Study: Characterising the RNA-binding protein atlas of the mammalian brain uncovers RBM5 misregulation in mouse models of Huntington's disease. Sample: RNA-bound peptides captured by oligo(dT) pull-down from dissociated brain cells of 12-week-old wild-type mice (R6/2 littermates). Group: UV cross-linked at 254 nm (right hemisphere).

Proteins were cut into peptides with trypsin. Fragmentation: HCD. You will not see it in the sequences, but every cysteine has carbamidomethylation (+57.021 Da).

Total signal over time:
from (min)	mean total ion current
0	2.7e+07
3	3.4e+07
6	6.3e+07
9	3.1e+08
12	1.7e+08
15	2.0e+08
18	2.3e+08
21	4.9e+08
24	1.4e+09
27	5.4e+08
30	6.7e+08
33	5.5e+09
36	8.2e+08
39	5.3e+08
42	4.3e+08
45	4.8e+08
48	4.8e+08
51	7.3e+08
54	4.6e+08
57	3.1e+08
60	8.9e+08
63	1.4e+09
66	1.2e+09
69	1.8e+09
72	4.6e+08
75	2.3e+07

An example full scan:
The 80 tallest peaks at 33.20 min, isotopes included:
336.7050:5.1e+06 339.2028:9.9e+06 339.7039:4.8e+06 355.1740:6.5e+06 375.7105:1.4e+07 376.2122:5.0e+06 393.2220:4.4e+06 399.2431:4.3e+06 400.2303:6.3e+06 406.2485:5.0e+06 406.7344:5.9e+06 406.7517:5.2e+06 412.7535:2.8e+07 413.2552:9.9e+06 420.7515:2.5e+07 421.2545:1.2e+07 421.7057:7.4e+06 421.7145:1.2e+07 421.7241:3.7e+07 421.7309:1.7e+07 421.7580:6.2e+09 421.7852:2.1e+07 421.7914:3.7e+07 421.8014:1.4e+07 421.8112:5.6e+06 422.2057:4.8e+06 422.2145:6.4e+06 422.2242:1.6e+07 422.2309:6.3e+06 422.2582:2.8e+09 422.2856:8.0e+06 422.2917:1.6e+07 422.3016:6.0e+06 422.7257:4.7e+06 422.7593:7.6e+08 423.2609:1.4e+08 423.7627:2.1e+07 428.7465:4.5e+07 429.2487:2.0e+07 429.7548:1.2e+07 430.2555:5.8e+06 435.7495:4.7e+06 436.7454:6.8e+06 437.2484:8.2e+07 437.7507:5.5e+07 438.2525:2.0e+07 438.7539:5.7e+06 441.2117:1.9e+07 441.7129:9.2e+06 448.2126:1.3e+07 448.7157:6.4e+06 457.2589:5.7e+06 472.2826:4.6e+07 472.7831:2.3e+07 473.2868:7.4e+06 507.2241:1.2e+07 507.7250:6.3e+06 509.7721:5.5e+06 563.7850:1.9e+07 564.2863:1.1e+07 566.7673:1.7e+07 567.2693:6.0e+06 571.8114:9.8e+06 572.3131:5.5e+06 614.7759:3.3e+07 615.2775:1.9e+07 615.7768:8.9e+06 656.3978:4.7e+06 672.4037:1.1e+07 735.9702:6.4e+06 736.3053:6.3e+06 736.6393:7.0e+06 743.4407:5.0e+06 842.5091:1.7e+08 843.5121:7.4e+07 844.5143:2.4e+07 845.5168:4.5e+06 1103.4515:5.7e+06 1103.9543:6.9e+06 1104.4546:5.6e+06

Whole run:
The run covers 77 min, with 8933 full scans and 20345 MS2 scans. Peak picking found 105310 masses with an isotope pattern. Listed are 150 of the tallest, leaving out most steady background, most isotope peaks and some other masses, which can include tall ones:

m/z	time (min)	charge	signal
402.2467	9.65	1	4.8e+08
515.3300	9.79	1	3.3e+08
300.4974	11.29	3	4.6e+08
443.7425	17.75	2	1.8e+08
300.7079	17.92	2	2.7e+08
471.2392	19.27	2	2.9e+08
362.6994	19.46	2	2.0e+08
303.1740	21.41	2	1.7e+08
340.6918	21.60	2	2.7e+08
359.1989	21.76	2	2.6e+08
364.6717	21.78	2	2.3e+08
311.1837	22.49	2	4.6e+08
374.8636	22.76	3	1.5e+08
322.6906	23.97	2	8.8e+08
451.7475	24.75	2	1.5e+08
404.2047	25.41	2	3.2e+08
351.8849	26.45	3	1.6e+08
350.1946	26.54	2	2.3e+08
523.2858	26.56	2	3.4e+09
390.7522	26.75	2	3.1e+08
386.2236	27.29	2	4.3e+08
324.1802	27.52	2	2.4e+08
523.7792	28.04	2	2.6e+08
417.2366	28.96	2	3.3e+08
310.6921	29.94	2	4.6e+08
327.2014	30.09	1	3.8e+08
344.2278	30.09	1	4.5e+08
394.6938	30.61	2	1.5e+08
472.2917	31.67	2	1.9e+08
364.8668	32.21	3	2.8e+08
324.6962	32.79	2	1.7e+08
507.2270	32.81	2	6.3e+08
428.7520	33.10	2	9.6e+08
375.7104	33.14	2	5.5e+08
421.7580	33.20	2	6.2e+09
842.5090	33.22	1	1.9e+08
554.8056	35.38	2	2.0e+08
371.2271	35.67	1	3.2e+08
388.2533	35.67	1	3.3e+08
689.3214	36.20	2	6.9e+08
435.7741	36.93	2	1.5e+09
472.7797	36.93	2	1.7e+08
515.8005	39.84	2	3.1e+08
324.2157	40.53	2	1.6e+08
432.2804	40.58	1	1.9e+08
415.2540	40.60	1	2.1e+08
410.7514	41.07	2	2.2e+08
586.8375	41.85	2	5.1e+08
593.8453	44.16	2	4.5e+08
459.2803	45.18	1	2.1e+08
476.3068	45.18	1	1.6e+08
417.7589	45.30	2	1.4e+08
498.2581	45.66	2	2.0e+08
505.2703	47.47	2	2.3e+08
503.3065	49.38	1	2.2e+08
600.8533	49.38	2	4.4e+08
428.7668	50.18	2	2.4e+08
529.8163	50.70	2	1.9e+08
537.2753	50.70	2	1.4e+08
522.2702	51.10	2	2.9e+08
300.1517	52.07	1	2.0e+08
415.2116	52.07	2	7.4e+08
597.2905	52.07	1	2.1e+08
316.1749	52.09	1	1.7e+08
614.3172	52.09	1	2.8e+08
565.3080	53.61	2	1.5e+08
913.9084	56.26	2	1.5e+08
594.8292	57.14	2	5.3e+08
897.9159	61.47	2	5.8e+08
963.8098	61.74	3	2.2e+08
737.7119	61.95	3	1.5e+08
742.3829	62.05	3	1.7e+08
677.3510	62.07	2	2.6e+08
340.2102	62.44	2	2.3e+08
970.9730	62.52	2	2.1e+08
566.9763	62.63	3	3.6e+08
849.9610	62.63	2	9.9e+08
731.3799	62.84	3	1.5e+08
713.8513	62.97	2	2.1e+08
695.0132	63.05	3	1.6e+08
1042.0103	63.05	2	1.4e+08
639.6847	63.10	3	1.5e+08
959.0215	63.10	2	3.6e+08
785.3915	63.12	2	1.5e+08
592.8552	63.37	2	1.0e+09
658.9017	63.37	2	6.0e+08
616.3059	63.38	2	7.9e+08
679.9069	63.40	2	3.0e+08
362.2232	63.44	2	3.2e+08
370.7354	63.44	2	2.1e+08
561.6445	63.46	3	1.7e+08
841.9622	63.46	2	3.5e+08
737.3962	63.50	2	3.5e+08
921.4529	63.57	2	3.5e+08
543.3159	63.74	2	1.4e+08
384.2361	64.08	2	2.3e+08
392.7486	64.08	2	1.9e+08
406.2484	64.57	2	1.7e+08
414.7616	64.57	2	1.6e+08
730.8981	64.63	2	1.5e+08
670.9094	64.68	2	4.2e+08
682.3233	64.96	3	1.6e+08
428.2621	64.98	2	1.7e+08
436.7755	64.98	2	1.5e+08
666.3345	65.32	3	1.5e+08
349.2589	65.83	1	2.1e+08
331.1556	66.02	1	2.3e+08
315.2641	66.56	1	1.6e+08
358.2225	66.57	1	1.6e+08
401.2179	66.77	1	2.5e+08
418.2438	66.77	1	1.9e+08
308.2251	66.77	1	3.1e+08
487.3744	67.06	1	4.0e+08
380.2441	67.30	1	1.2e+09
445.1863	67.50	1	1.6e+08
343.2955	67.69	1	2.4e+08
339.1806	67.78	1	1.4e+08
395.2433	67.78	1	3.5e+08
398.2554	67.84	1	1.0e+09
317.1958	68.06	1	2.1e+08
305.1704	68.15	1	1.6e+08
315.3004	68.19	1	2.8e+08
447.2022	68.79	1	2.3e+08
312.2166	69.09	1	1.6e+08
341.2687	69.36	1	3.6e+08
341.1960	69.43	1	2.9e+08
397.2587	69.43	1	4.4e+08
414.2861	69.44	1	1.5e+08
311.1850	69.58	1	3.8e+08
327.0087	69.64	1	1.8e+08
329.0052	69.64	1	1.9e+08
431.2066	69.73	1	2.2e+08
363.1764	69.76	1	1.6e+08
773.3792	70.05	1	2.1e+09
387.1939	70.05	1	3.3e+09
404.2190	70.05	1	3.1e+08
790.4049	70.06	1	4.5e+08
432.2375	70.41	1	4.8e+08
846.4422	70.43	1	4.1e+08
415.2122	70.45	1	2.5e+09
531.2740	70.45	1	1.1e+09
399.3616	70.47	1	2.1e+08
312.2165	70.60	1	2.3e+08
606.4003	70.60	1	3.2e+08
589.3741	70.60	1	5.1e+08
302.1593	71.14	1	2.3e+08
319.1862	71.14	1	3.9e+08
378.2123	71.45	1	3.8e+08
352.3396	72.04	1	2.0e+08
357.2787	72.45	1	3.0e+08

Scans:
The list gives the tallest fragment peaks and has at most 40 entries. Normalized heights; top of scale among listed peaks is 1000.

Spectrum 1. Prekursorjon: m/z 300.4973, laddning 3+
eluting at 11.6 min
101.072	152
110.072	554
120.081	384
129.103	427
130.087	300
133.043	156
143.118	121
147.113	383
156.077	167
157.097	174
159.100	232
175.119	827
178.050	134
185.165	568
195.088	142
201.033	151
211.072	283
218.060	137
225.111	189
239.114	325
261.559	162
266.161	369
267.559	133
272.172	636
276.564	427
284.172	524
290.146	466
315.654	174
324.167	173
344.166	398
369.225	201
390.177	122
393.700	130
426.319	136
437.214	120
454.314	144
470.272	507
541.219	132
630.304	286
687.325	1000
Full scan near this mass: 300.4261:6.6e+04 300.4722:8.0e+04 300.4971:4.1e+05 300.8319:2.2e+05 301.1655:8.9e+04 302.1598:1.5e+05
Suggested sequence: IVGCSVHK (confidence 0.99)
From: Heterogeneous nuclear ribonucleoproteins C1/C2 (Hnrnpc, Q9Z204) (or a close relative)
Fragment matches: 110.07 is immonium H, 129.10 is y1-H2O, 130.09 is y1-NH3, 133.04 is immonium C(cam), 147.11 is y1, 157.10 is VG internal, 185.17 is a2, 218.06 is GC internal, 266.16 is y2-H2O, 284.17 is y2, 315.65 is y5²⁺, 324.17 is SVH internal, 344.17 is y6²⁺, 393.70 is y7²⁺, 470.27 is y4, 630.30 is y5, 687.33 is y6

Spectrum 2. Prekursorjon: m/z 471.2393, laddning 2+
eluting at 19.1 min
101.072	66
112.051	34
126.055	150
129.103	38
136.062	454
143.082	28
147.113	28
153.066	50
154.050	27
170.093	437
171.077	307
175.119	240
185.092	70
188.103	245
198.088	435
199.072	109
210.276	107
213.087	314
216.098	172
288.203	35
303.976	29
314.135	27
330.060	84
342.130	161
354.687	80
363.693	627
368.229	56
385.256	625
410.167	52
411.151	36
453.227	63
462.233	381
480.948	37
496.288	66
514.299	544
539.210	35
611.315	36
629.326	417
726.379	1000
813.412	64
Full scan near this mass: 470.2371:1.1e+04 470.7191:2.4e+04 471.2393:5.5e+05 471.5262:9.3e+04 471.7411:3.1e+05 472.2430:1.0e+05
Suggested sequence: QSPDEPLR (confidence 0.99)
From: TAR DNA-binding protein 43 (Tardbp, Q921F2)
Fragment matches: 101.07 is a1, 175.12 is y1, 185.09 is SP internal, 188.10 is a2, 198.09 is b2-H2O, 199.07 is b2-NH3, 213.09 is PD internal, 216.10 is b2, 288.20 is y2, 342.13 is PDE internal, 354.69 is y6-H2O²⁺, 363.69 is y6²⁺, 368.23 is y3-NH3, 385.26 is y3, 410.17 is b4-H2O, 411.15 is b4-NH3, 462.23 is p-H2O²⁺, 496.29 is y4-H2O, 514.30 is y4, 539.21 is b5-H2O, 611.32 is y5-H2O, 629.33 is y5, 726.38 is y6, 813.41 is y7

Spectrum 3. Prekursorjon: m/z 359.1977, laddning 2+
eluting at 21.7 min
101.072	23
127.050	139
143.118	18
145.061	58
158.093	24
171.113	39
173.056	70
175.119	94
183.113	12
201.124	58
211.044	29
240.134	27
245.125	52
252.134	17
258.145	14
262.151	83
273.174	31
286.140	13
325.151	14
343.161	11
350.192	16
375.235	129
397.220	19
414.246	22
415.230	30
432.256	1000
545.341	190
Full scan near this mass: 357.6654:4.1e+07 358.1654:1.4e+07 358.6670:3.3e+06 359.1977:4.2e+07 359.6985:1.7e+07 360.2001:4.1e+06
Suggested sequence: GDIGLSR (confidence 0.98)
From: Myelin expression factor 2 (Myef2, Q8C854) (or a close relative)
Fragment matches: 143.12 is IG-CO internal, 145.06 is a2, 158.09 is y1-NH3, 171.11 is IG internal, 173.06 is b2, 175.12 is y1, 183.11 is LS-H2O internal, 201.12 is LS internal, 245.13 is y2-NH3, 258.15 is a3, 262.15 is y2, 273.17 is y5²⁺, 286.14 is b3, 325.15 is b4-H2O, 343.16 is b4, 350.19 is p-H2O²⁺, 375.24 is y3, 414.25 is y4-H2O, 415.23 is y4-NH3, 432.26 is y4, 545.34 is y5

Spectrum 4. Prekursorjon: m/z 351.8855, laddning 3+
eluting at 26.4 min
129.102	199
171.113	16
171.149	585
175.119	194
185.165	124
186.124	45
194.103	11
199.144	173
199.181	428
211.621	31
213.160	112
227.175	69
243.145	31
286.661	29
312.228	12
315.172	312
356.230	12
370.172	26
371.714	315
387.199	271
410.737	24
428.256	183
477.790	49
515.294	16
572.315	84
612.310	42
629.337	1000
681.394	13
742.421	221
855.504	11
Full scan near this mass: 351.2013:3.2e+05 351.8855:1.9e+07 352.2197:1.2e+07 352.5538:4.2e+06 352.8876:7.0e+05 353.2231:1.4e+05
Suggested sequence: VVLIGGKPDR (confidence 0.99)
From: Heterogeneous nuclear ribonucleoprotein K (Hnrnpk, P61979)
Fragment matches: 171.11 is IG internal, 171.15 is a2, 175.12 is y1, 185.17 is VL-CO internal, 186.12 is GK internal, 194.10 is y3²⁺, 199.14 is b2, 199.18 is LI-CO internal, 213.16 is VL internal, 227.18 is LI internal, 243.15 is GGK internal, 286.66 is y5²⁺, 312.23 is b3, 315.17 is y6²⁺, 356.23 is IGGK internal, 370.17 is y3-NH3, 371.71 is y7²⁺, 387.20 is y3, 428.26 is y8²⁺, 477.79 is y9²⁺, 515.29 is y4, 572.32 is y5, 612.31 is y6-NH3, 629.34 is y6, 742.42 is y7, 855.50 is y8

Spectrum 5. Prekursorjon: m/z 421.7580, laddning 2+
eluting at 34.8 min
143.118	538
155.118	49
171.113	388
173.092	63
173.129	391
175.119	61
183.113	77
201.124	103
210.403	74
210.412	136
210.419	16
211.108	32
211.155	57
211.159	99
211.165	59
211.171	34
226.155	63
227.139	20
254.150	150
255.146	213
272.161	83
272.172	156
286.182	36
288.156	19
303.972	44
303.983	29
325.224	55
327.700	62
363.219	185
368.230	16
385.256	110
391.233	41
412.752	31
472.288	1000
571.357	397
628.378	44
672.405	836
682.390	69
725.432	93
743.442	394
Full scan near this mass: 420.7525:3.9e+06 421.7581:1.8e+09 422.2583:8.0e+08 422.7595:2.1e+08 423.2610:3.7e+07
Suggested sequence: VATVSLPR (confidence 0.99)
From: Trypsin (P00761, Sus scrofa), a common contaminant
Fragment matches: 143.12 is a2, 171.11 is b2, 173.09 is AT internal, 173.13 is TV-CO internal, 175.12 is y1, 183.11 is TV-H2O internal, 201.12 is TV internal, 254.15 is b3-H2O, 255.15 is y2-NH3, 272.16 is b3, 272.17 is y2, 286.18 is y5²⁺, 288.16 is TVS internal, 327.70 is y6-H2O²⁺, 363.22 is y7-H2O²⁺, 368.23 is y3-NH3, 385.26 is y3, 412.75 is p-H2O²⁺, 472.29 is y4, 571.36 is y5, 672.41 is y6, 725.43 is y7-H2O, 743.44 is y7

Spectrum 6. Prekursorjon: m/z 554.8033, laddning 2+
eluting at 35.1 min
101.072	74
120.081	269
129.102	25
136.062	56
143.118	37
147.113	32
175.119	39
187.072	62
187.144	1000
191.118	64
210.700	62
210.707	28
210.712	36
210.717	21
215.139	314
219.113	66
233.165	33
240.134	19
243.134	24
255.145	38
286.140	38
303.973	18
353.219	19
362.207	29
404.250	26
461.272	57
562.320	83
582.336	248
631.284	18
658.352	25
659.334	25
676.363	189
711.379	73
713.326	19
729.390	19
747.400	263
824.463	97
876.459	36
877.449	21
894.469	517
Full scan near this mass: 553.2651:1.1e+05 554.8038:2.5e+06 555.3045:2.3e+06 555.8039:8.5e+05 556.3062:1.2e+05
Suggested sequence: TLFANTGGTVK (confidence 0.99)
From: Polypyrimidine tract-binding protein 2 (Ptbp2, Q91Z31)
Fragment matches: 120.08 is immonium F, 129.10 is y1-H2O, 147.11 is y1, 187.14 is a2, 191.12 is FA-CO internal, 215.14 is b2, 219.11 is FA internal, 362.21 is b3, 404.25 is y4, 461.27 is y5, 562.32 is y6, 658.35 is y7-H2O, 659.33 is y7-NH3, 676.36 is y7, 729.39 is y8-H2O, 747.40 is y8, 876.46 is y9-H2O, 877.45 is y9-NH3, 894.47 is y9

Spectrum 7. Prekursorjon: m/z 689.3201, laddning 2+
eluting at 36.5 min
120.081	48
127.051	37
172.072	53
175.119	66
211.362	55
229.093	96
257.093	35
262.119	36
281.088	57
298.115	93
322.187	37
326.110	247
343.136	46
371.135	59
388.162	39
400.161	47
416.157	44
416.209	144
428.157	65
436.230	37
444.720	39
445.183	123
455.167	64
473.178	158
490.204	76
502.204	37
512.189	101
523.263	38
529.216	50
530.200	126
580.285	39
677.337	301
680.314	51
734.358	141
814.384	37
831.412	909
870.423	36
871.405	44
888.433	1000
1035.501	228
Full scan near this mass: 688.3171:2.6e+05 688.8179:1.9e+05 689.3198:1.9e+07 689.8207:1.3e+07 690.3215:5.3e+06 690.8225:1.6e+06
Suggested sequence: GGGGNFGPGPGSNFR (confidence 0.99)
From: Heterogeneous nuclear ribonucleoproteins A2/B1 (Hnrnpa2b1, O88569)
Fragment matches: 120.08 is immonium F, 172.07 is b3, 175.12 is y1, 229.09 is b4, 262.12 is NF internal, 322.19 is y2, 326.11 is b5-NH3, 343.14 is b5, 416.21 is y8²⁺, 436.23 is y3, 444.72 is y9²⁺, 473.18 is b6-NH3, 490.20 is b6, 523.26 is y4, 529.22 is b7-H2O, 530.20 is b7-NH3, 580.29 is y5, 677.34 is y6, 680.31 is p-H2O²⁺, 734.36 is y7, 814.38 is y8-NH3, 831.41 is y8, 870.42 is y9-H2O, 871.41 is y9-NH3, 888.43 is y9, 1035.50 is y10

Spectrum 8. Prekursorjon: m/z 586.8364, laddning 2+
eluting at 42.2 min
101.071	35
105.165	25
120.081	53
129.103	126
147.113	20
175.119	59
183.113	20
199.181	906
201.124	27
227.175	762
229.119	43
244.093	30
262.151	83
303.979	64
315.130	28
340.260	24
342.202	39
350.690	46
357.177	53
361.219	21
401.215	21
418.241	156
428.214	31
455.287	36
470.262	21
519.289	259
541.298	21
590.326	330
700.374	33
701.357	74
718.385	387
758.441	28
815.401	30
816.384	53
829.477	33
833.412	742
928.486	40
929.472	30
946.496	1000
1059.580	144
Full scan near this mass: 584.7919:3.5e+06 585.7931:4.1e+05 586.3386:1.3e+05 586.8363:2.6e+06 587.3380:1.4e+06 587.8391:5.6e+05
Suggested sequence: ILLDQATGVSR (confidence 0.99)
From: ELAV-like protein 3 (Elavl3, Q60900)
Fragment matches: 101.07 is immonium Q, 175.12 is y1, 199.18 is a2, 201.12 is LD-CO internal, 227.18 is b2, 229.12 is LD internal, 244.09 is DQ internal, 262.15 is y2, 315.13 is DQA internal, 340.26 is b3, 342.20 is LLD internal, 350.69 is y7-H2O²⁺, 357.18 is LDQ internal, 361.22 is y3, 401.22 is y4-NH3, 418.24 is y4, 428.21 is LDQA internal, 455.29 is b4, 470.26 is LLDQ internal, 519.29 is y5, 590.33 is y6, 700.37 is y7-H2O, 701.36 is y7-NH3, 718.39 is y7, 815.40 is y8-H2O, 816.38 is y8-NH3, 833.41 is y8, 928.49 is y9-H2O, 929.47 is y9-NH3, 946.50 is y9, 1059.58 is y10

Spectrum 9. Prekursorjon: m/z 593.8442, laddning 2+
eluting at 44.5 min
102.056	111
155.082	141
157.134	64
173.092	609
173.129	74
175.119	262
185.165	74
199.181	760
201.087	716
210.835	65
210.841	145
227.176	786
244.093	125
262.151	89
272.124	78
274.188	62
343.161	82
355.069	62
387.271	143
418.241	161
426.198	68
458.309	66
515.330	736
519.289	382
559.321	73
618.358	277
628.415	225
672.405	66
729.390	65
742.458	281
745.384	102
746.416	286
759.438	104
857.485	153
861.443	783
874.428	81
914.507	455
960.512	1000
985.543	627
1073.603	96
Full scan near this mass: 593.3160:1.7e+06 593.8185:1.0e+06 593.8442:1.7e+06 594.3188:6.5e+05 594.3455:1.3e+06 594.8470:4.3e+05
Suggested sequence: ILVDQVTGVSR (confidence 0.99)
From: ELAV-like protein 4 (Elavl4, Q61701)
Fragment matches: 175.12 is y1, 199.18 is a2, 227.18 is b2, 244.09 is DQ internal, 262.15 is y2, 343.16 is VDQ internal, 418.24 is y4, 519.29 is y5, 618.36 is y6, 729.39 is y7-NH3, 746.42 is y7, 861.44 is y8, 960.51 is y9, 1073.60 is y10
Likely co-fragmented peptide: AEAGDNLGALVR, 2+, precursor 593.32. Ions: 201.09 is b2, 272.12 is b3, 274.19 is y2, 387.27 is y3, 458.31 is y4, 515.33 is y5, 628.42 is y6, 742.46 is y7, 857.49 is y8, 914.51 is y9, 985.54 is y10

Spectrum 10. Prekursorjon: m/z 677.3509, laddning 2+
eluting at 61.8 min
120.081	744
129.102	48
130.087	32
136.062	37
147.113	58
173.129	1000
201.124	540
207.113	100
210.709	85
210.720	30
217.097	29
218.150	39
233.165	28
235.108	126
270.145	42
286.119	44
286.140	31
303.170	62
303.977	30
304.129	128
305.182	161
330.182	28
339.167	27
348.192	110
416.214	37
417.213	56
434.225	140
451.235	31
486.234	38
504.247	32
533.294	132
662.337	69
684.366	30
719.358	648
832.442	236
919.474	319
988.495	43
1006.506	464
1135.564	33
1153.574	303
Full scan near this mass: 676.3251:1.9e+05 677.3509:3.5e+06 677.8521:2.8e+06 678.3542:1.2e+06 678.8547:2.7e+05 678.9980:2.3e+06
Suggested sequence: SLFSSIGEVESAK (confidence 0.99)
From: ELAV-like protein 1 (Elavl1, P70372)
Fragment matches: 120.08 is immonium F, 129.10 is y1-H2O, 130.09 is y1-NH3, 147.11 is y1, 173.13 is a2, 201.12 is b2, 207.11 is FS-CO internal, 217.10 is FS-H2O internal, 218.15 is y2, 235.11 is FS internal, 286.14 is GEV internal, 305.18 is y3, 330.18 is b3-H2O, 348.19 is b3, 416.21 is y4-H2O, 417.21 is b4-H2O, 434.23 is y4, 451.24 is y9-H2O²⁺, 504.25 is b5-H2O, 533.29 is y5, 662.34 is y6, 719.36 is y7, 832.44 is y8, 919.47 is y9, 988.50 is y10-H2O, 1006.51 is y10, 1135.56 is y11-H2O, 1153.57 is y11

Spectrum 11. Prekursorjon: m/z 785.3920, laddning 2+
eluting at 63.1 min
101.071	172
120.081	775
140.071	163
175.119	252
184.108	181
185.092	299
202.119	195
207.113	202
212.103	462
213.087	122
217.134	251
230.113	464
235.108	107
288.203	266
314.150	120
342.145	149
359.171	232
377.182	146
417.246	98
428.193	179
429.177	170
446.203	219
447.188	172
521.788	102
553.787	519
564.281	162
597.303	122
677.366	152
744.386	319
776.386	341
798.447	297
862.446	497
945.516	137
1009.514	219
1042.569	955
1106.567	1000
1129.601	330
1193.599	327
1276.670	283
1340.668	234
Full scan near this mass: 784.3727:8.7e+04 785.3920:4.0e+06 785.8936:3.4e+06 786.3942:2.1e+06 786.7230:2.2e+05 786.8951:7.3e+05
Suggested sequence: QTFSPFGQIM[Oxidation]EIR (confidence 0.99)
From: Nucleolysin TIAR (Tial1, P70318) (or a close relative)
Fragment matches: 101.07 is a1, 120.08 is immonium F, 175.12 is y1, 185.09 is SP internal, 202.12 is a2, 207.11 is FS-CO internal, 212.10 is b2-H2O, 213.09 is b2-NH3, 230.11 is b2, 235.11 is FS internal, 288.20 is y2, 359.17 is b3-H2O, 377.18 is b3, 417.25 is y3, 446.20 is b4-H2O, 447.19 is b4-NH3, 521.79 is y9-CH4SO²⁺, 553.79 is y9²⁺, 564.28 is y4, 597.30 is y10²⁺, 677.37 is y5, 776.39 is p-H2O²⁺, 798.45 is y7-CH4SO, 862.45 is y7, 945.52 is y8-CH4SO, 1009.51 is y8, 1042.57 is y9-CH4SO, 1106.57 is y9, 1129.60 is y10-CH4SO, 1193.60 is y10, 1276.67 is y11-CH4SO, 1340.67 is y11

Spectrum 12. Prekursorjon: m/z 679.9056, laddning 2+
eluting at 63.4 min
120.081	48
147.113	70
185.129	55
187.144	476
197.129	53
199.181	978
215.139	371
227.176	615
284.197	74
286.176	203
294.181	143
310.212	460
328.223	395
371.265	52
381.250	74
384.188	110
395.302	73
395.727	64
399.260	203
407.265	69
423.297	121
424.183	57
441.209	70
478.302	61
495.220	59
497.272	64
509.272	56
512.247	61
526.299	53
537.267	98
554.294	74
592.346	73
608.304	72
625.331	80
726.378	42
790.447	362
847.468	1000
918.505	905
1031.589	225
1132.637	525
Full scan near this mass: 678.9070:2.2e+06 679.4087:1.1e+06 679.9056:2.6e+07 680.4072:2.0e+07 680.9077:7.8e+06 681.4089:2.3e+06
Suggested sequence: IITLAGPTNAIFK (confidence 0.99)
From: Poly(rC)-binding protein 2 (Pcbp2, Q61990)
Fragment matches: 120.08 is immonium F, 147.11 is y1, 185.13 is LA internal, 187.14 is IT-CO internal, 197.13 is IT-H2O internal, 199.18 is a2, 215.14 is IT internal, 227.18 is b2, 286.18 is TLA internal, 294.18 is y2, 310.21 is b3-H2O, 328.22 is b3, 384.19 is PTNA internal, 395.73 is y7²⁺, 399.26 is ITLA internal, 407.27 is y3, 423.30 is b4-H2O, 478.30 is y4, 497.27 is PTNAI internal, 592.35 is y5, 790.45 is y7, 847.47 is y8, 918.51 is y9, 1031.59 is y10, 1132.64 is y11

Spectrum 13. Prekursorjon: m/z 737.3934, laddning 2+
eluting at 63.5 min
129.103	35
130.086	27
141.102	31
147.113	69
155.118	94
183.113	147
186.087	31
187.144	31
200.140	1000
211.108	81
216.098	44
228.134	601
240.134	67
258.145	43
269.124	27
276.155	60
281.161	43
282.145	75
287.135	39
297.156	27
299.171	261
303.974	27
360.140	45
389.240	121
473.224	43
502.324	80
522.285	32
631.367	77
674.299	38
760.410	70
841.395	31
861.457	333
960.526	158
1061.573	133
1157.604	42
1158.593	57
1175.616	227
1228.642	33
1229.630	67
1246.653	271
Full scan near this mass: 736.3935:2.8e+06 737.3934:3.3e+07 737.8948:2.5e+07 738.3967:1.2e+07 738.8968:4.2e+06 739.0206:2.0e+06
Suggested sequence: NLANTVTEEILEK (confidence 0.99)
From: Heterogeneous nuclear ribonucleoprotein Q (Syncrip, Q7TMK9)
Fragment matches: 129.10 is y1-H2O, 130.09 is y1-NH3, 147.11 is y1, 186.09 is AN internal, 200.14 is a2, 211.11 is b2-NH3, 216.10 is NT internal, 228.13 is b2, 258.15 is y2-H2O, 269.12 is ANT-H2O internal, 276.16 is y2, 281.16 is b3-H2O, 282.15 is b3-NH3, 287.14 is ANT internal, 299.17 is b3, 360.14 is TEE internal, 389.24 is y3, 473.22 is TEEI internal, 502.32 is y4, 522.29 is y9-H2O²⁺, 631.37 is y5, 760.41 is y6, 861.46 is y7, 960.53 is y8, 1061.57 is y9, 1157.60 is y10-H2O, 1158.59 is y10-NH3, 1175.62 is y10, 1228.64 is y11-H2O, 1229.63 is y11-NH3, 1246.65 is y11

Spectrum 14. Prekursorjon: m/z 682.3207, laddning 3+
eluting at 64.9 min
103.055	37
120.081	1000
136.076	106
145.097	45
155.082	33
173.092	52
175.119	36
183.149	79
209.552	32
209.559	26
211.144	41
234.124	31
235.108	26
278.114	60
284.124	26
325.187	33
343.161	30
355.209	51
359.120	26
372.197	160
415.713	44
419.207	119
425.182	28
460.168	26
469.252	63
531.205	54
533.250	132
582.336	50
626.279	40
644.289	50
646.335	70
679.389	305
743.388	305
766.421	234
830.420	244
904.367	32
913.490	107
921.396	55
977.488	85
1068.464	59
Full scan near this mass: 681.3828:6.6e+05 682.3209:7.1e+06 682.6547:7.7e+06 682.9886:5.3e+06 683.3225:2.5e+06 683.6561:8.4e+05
Suggested sequence: ATENDIYNFFSPLNPM[Oxidation]R (confidence 0.99)
From: Heterogeneous nuclear ribonucleoprotein H2 (Hnrnph2, P70333)
Fragment matches: 120.08 is immonium F, 136.08 is immonium Y, 145.10 is a2, 155.08 is b2-H2O, 173.09 is b2, 175.12 is y1, 183.15 is PL-CO internal, 211.14 is PL internal, 235.11 is FS internal, 278.11 is YN internal, 284.12 is b3-H2O, 325.19 is PLN internal, 343.16 is NDI internal, 355.21 is y3-CH4SO, 359.12 is END internal, 372.20 is y6²⁺, 415.71 is y7²⁺, 419.21 is y3, 425.18 is YNF internal, 460.17 is TEND internal, 469.25 is y4-CH4SO, 531.21 is b5, 533.25 is y4, 582.34 is y5-CH4SO, 626.28 is b6-H2O, 644.29 is b6, 646.34 is y5, 679.39 is y6-CH4SO, 743.39 is y6, 766.42 is y7-CH4SO, 830.42 is y7, 904.37 is b8-NH3, 913.49 is y8-CH4SO, 921.40 is b8, 977.49 is y8, 1068.46 is b9

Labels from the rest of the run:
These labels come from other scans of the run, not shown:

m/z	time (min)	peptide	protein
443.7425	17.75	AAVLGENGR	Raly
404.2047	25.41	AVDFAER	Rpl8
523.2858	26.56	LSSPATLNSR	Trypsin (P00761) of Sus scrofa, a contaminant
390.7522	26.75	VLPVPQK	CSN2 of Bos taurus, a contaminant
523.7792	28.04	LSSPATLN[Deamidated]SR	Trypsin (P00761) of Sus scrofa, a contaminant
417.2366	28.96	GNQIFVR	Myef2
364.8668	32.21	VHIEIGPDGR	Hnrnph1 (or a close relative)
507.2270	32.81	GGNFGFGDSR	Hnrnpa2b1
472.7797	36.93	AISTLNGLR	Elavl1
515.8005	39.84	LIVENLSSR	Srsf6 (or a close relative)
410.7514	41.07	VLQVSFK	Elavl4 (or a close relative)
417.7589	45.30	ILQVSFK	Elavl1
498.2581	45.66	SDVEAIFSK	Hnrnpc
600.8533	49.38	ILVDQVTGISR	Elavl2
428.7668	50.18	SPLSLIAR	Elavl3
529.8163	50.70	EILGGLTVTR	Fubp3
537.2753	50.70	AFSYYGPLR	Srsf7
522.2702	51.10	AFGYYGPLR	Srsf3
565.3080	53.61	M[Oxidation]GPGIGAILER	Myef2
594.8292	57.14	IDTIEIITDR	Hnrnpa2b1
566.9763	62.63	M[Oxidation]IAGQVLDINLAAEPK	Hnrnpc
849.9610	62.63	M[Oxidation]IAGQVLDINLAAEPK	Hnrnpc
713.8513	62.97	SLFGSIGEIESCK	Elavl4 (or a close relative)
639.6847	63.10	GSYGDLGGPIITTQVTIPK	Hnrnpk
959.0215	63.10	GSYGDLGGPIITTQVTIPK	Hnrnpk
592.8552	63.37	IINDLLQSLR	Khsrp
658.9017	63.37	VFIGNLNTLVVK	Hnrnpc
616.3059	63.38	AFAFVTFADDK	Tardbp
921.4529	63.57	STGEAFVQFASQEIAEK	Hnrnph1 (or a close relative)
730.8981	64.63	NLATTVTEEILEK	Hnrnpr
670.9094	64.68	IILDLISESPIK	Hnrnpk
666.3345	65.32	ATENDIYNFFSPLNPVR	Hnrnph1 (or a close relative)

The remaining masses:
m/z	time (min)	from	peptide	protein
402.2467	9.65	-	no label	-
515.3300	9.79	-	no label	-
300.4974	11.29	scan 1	IVGCSVHK	Hnrnpc (or a close relative)
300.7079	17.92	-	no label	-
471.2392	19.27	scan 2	QSPDEPLR	Tardbp
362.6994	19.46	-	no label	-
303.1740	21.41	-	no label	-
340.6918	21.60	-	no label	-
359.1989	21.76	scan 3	GDIGLSR	Myef2 (or a close relative)
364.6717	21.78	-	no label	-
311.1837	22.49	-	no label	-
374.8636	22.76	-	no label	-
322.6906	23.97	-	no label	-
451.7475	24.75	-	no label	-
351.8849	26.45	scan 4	VVLIGGKPDR	Hnrnpk
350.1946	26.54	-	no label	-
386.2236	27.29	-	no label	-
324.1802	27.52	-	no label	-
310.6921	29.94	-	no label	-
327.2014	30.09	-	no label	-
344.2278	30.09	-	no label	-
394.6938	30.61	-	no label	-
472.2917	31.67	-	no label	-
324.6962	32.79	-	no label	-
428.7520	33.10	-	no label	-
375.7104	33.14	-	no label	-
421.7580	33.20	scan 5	VATVSLPR	Trypsin (P00761) of Sus scrofa, a contaminant
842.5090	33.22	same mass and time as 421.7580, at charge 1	VATVSLPR	Trypsin (P00761) of Sus scrofa, a contaminant
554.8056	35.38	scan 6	TLFANTGGTVK	Ptbp2
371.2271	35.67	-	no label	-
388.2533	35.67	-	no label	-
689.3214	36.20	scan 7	GGGGNFGPGPGSNFR	Hnrnpa2b1
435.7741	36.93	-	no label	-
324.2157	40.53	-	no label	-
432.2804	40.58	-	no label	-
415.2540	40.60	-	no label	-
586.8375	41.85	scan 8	ILLDQATGVSR	Elavl3
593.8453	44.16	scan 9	ILVDQVTGVSR	Elavl4
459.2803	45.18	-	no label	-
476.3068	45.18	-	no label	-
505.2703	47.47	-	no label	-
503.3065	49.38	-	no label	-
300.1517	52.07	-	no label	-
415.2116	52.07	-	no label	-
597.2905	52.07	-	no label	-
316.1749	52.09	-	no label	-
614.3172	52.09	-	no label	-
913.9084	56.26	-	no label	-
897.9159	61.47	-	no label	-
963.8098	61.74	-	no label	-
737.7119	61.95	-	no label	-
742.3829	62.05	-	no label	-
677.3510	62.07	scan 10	SLFSSIGEVESAK	Elavl1
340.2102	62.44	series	likely a PEG-type polymer or detergent, in a series 44.026 Da apart in neutral mass	-
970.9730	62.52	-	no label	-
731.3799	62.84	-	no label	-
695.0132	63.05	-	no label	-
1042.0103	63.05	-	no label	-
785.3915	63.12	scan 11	QTFSPFGQIM[Oxidation]EIR	Tial1 (or a close relative)
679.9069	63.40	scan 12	IITLAGPTNAIFK	Pcbp2
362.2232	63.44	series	likely a PEG-type polymer or detergent, in a series 44.026 Da apart in neutral mass	-
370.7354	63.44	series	likely a PEG-type polymer or detergent, in a series 44.026 Da apart in neutral mass	-
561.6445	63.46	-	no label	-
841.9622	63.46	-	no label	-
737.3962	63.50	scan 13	NLANTVTEEILEK	Syncrip
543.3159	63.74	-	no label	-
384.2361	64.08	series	likely a PEG-type polymer or detergent, in a series 44.026 Da apart in neutral mass	-
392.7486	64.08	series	likely a PEG-type polymer or detergent, in a series 44.026 Da apart in neutral mass	-
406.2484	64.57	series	likely a PEG-type polymer or detergent, in a series 44.026 Da apart in neutral mass	-
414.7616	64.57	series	likely a PEG-type polymer or detergent, in a series 44.026 Da apart in neutral mass	-
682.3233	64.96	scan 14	ATENDIYNFFSPLNPM[Oxidation]R	Hnrnph2
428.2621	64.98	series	likely a PEG-type polymer or detergent, in a series 44.026 Da apart in neutral mass	-
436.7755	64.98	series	likely a PEG-type polymer or detergent, in a series 44.026 Da apart in neutral mass	-
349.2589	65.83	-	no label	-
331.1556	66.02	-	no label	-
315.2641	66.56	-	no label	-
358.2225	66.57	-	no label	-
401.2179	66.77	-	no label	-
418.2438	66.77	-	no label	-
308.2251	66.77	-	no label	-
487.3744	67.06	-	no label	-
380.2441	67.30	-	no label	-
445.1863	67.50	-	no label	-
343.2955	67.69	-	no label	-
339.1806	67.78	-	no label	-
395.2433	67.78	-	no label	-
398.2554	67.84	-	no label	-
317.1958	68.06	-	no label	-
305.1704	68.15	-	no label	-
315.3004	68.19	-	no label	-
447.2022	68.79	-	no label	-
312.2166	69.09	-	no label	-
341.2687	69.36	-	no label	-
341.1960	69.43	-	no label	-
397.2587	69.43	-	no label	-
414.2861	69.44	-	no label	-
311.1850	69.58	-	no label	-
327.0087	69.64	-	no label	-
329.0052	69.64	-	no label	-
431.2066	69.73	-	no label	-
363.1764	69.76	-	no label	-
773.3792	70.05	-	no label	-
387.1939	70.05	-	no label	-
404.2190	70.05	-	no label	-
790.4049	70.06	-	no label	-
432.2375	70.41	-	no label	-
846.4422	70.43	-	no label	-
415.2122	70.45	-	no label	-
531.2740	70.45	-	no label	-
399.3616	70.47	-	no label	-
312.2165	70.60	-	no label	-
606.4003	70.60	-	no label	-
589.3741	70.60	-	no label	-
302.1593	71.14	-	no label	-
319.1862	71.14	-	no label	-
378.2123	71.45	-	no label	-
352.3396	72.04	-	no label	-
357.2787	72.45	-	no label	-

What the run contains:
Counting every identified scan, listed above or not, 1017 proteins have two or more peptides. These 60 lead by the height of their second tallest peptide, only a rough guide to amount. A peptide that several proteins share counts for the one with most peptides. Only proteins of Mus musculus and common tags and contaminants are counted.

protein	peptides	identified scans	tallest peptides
Trypsin (P00761, Sus scrofa), a common contaminant	22	93	6.2e+09 3.4e+09 1.0e+08
Heterogeneous nuclear ribonucleoproteins A2/B1 (Hnrnpa2b1, O88569)	34	110	6.9e+08 6.3e+08 5.3e+08
Heterogeneous nuclear ribonucleoproteins C1/C2 (Hnrnpc, Q9Z204)	24	53	9.9e+08 6.0e+08 4.6e+08
Heterogeneous nuclear ribonucleoprotein K (Hnrnpk, P61979)	21	52	4.2e+08 3.6e+08 1.6e+08
ELAV-like protein 1 (Elavl1, P70372)	16	62	1.2e+09 3.0e+08 2.6e+08
TAR DNA-binding protein 43 (Tardbp, Q921F2)	17	38	7.9e+08 2.9e+08 1.1e+08
Heterogeneous nuclear ribonucleoprotein H (Hnrnph1, O35737)	25	94	3.5e+08 2.8e+08 1.5e+08
Myelin expression factor 2 (Myef2, Q8C854)	29	85	3.3e+08 2.6e+08 1.5e+08
ELAV-like protein 3 (Elavl3, Q60900)	11	34	5.1e+08 2.4e+08 1.2e+08
ELAV-like protein 4 (Elavl4, Q61701)	23	55	4.5e+08 2.2e+08 2.1e+08
Heterogeneous nuclear ribonucleoprotein Q (Syncrip, Q7TMK9)	22	42	3.5e+08 2.1e+08 1.3e+08
Heterogeneous nuclear ribonucleoprotein Q (Hnrnpr, Q8VHM5)	14	29	1.5e+08 1.4e+08 7.6e+07
Serine/arginine-rich splicing factor 7 (Srsf7, Q8BL97)	9	18	1.4e+08 1.2e+08 6.7e+07
Transcriptional activator protein Pur-alpha (Pura, P42669)	20	36	2.2e+08 1.1e+08 6.1e+07
Serine/arginine-rich splicing factor 3 (Srsf3, P84104)	10	26	2.9e+08 1.1e+08 6.8e+07
Far upstream element (FUSE) binding protein 3 (Fubp3, A2AJ72)	25	46	1.9e+08 1.0e+08 3.0e+07
Keratin, type II cytoskeletal 1 (KRT1, P04264, Homo sapiens), a common contaminant	27	44	1.3e+08 9.9e+07 5.4e+07
Large ribosomal subunit protein uL2 (Rpl8, P62918)	11	14	3.2e+08 9.8e+07 7.5e+07
Heterogeneous nuclear ribonucleoprotein A3 (Hnrnpa3, Q8BG05)	26	57	2.2e+08 9.5e+07 6.3e+07
Heterogeneous nuclear ribonucleoprotein D0 (Hnrnpd, Q60668)	18	37	1.3e+08 9.3e+07 6.0e+07
Histone H3.3 (H3-3a, P84244) (or a close relative)	4	10	3.3e+08 8.9e+07 3.1e+07
Splicing factor, proline- and glutamine-rich (Sfpq, Q8VIJ6)	27	62	1.7e+08 8.2e+07 4.3e+07
Actin, cytoplasmic 2 (Actg1, P63260)	21	37	2.4e+08 8.0e+07 7.8e+07
Heterogeneous nuclear ribonucleoprotein A1 (Hnrnpa1, P49312)	17	29	9.2e+07 8.0e+07 4.0e+07
Heterogeneous nuclear ribonucleoprotein L (Hnrnpl, Q8R081)	27	83	1.0e+08 7.5e+07 4.9e+07
Nucleolin (Ncl, P09405)	26	34	7.7e+07 7.2e+07 5.6e+07
Tubulin alpha-1A chain (Tuba1a, P68369) (or a close relative)	18	36	1.4e+08 6.2e+07 5.5e+07
Heterogeneous nuclear ribonucleoprotein M (Hnrnpm, Q9D0E1)	45	131	7.5e+07 5.8e+07 5.3e+07
RNA-binding protein Raly (Raly, Q64012)	20	29	1.8e+08 5.8e+07 5.7e+07
Probable ATP-dependent RNA helicase DDX5 (Ddx5, Q61656)	25	33	6.5e+07 5.5e+07 2.2e+07
Paraspeckle component 1 (Pspc1, Q8R326)	13	19	6.2e+07 5.4e+07 1.0e+07
Polypyrimidine tract-binding protein 2 (Ptbp2, Q91Z31)	12	20	2.0e+08 5.3e+07 2.6e+07
Heterogeneous nuclear ribonucleoprotein H3 (Hnrnph3, D3Z3N4)	10	26	9.5e+07 5.2e+07 3.0e+07
RNA binding motif protein, X-linked-like-1 (Rbmxl1, Q91VM5)	24	53	5.8e+07 5.1e+07 4.3e+07
CUGBP Elav-like family member 2 (Celf2, Q9Z0H4)	28	70	1.3e+08 5.0e+07 4.2e+07
Albumin (ALB, P02769, Bos taurus), a common contaminant	21	42	6.8e+07 4.5e+07 4.4e+07
Beta-casein (CSN2, P02666, Bos taurus), a common contaminant	5	7	3.1e+08 4.4e+07 7.4e+06
Spectrin alpha chain, non-erythrocytic 1 (Sptan1, P16546)	41	45	4.1e+07 3.6e+07 1.0e+07
RNA binding protein fox-1 homolog 3 (Rbfox3, Q8BIF2)	11	25	1.1e+08 3.5e+07 3.1e+07
Histone H2A type 1-B (H2ac4, C0HKE1) (or a close relative)	3	4	3.7e+07 3.4e+07 6.6e+06
ATP synthase F(1) complex catalytic subunit beta, mitochondrial (Atp5f1b, P56480)	17	39	4.9e+07 3.3e+07 2.6e+07
Non-POU domain-containing octamer-binding protein (Nono, Q99K48)	21	38	1.2e+08 3.3e+07 2.0e+07
Hemoglobin subunit beta-1 (Hbb-b1, P02088)	11	25	4.3e+07 3.3e+07 2.5e+07
Clathrin heavy chain 1 (Cltc, Q68FD5)	35	44	5.0e+07 3.2e+07 1.4e+07
Heterogeneous nuclear ribonucleoprotein U (Hnrnpu, Q8VEK3)	21	30	3.5e+07 3.2e+07 3.1e+07
Poly(rC)-binding protein 1 (Pcbp1, P60335)	13	23	8.3e+07 3.2e+07 2.5e+07
RNA-binding protein 15 (Rbm15, Q0VBL3)	22	33	5.7e+07 3.1e+07 2.4e+07
ADP/ATP translocase 1 (Slc25a4, P48962)	15	32	9.8e+07 3.0e+07 2.5e+07
Isoform 4 of Myelin basic protein (Mbp, P04370-4)	8	19	3.1e+07 3.0e+07 1.8e+07
Keratin, type I cytoskeletal 10 (KRT10, P13645, Homo sapiens), a common contaminant	15	18	3.9e+07 3.0e+07 1.3e+07
Small ribosomal subunit protein uS3 (Rps3, P62908)	15	21	9.2e+07 2.8e+07 1.6e+07
Glyceraldehyde-3-phosphate dehydrogenase (Gapdh, P16858)	14	30	6.5e+07 2.6e+07 1.4e+07
THO complex subunit 4 (Alyref, O08583)	9	21	2.9e+07 2.6e+07 1.7e+07
RNA-binding protein Musashi homolog 2 (Msi2, Q920Q6)	9	16	2.6e+07 2.6e+07 6.9e+06
KH domain-containing, RNA-binding, signal transduction-associated protein 1 (Khdrbs1, Q60749)	11	15	2.8e+07 2.6e+07 1.5e+07
Serine/arginine-rich splicing factor 1 (Srsf1, Q6PDM2)	16	51	9.2e+07 2.5e+07 2.2e+07
14-3-3 protein zeta/delta (Ywhaz, P63101)	13	18	4.6e+07 2.5e+07 1.7e+07
Poly(rC)-binding protein 2 (Pcbp2, Q61990)	7	14	3.0e+08 2.5e+07 1.9e+07
Small ribosomal subunit protein eS26 (Rps26, P62855)	3	3	2.8e+07 2.5e+07 2.6e+05
Nucleolysin TIAR (Tial1, P70318)	15	35	1.5e+08 2.4e+07 2.3e+07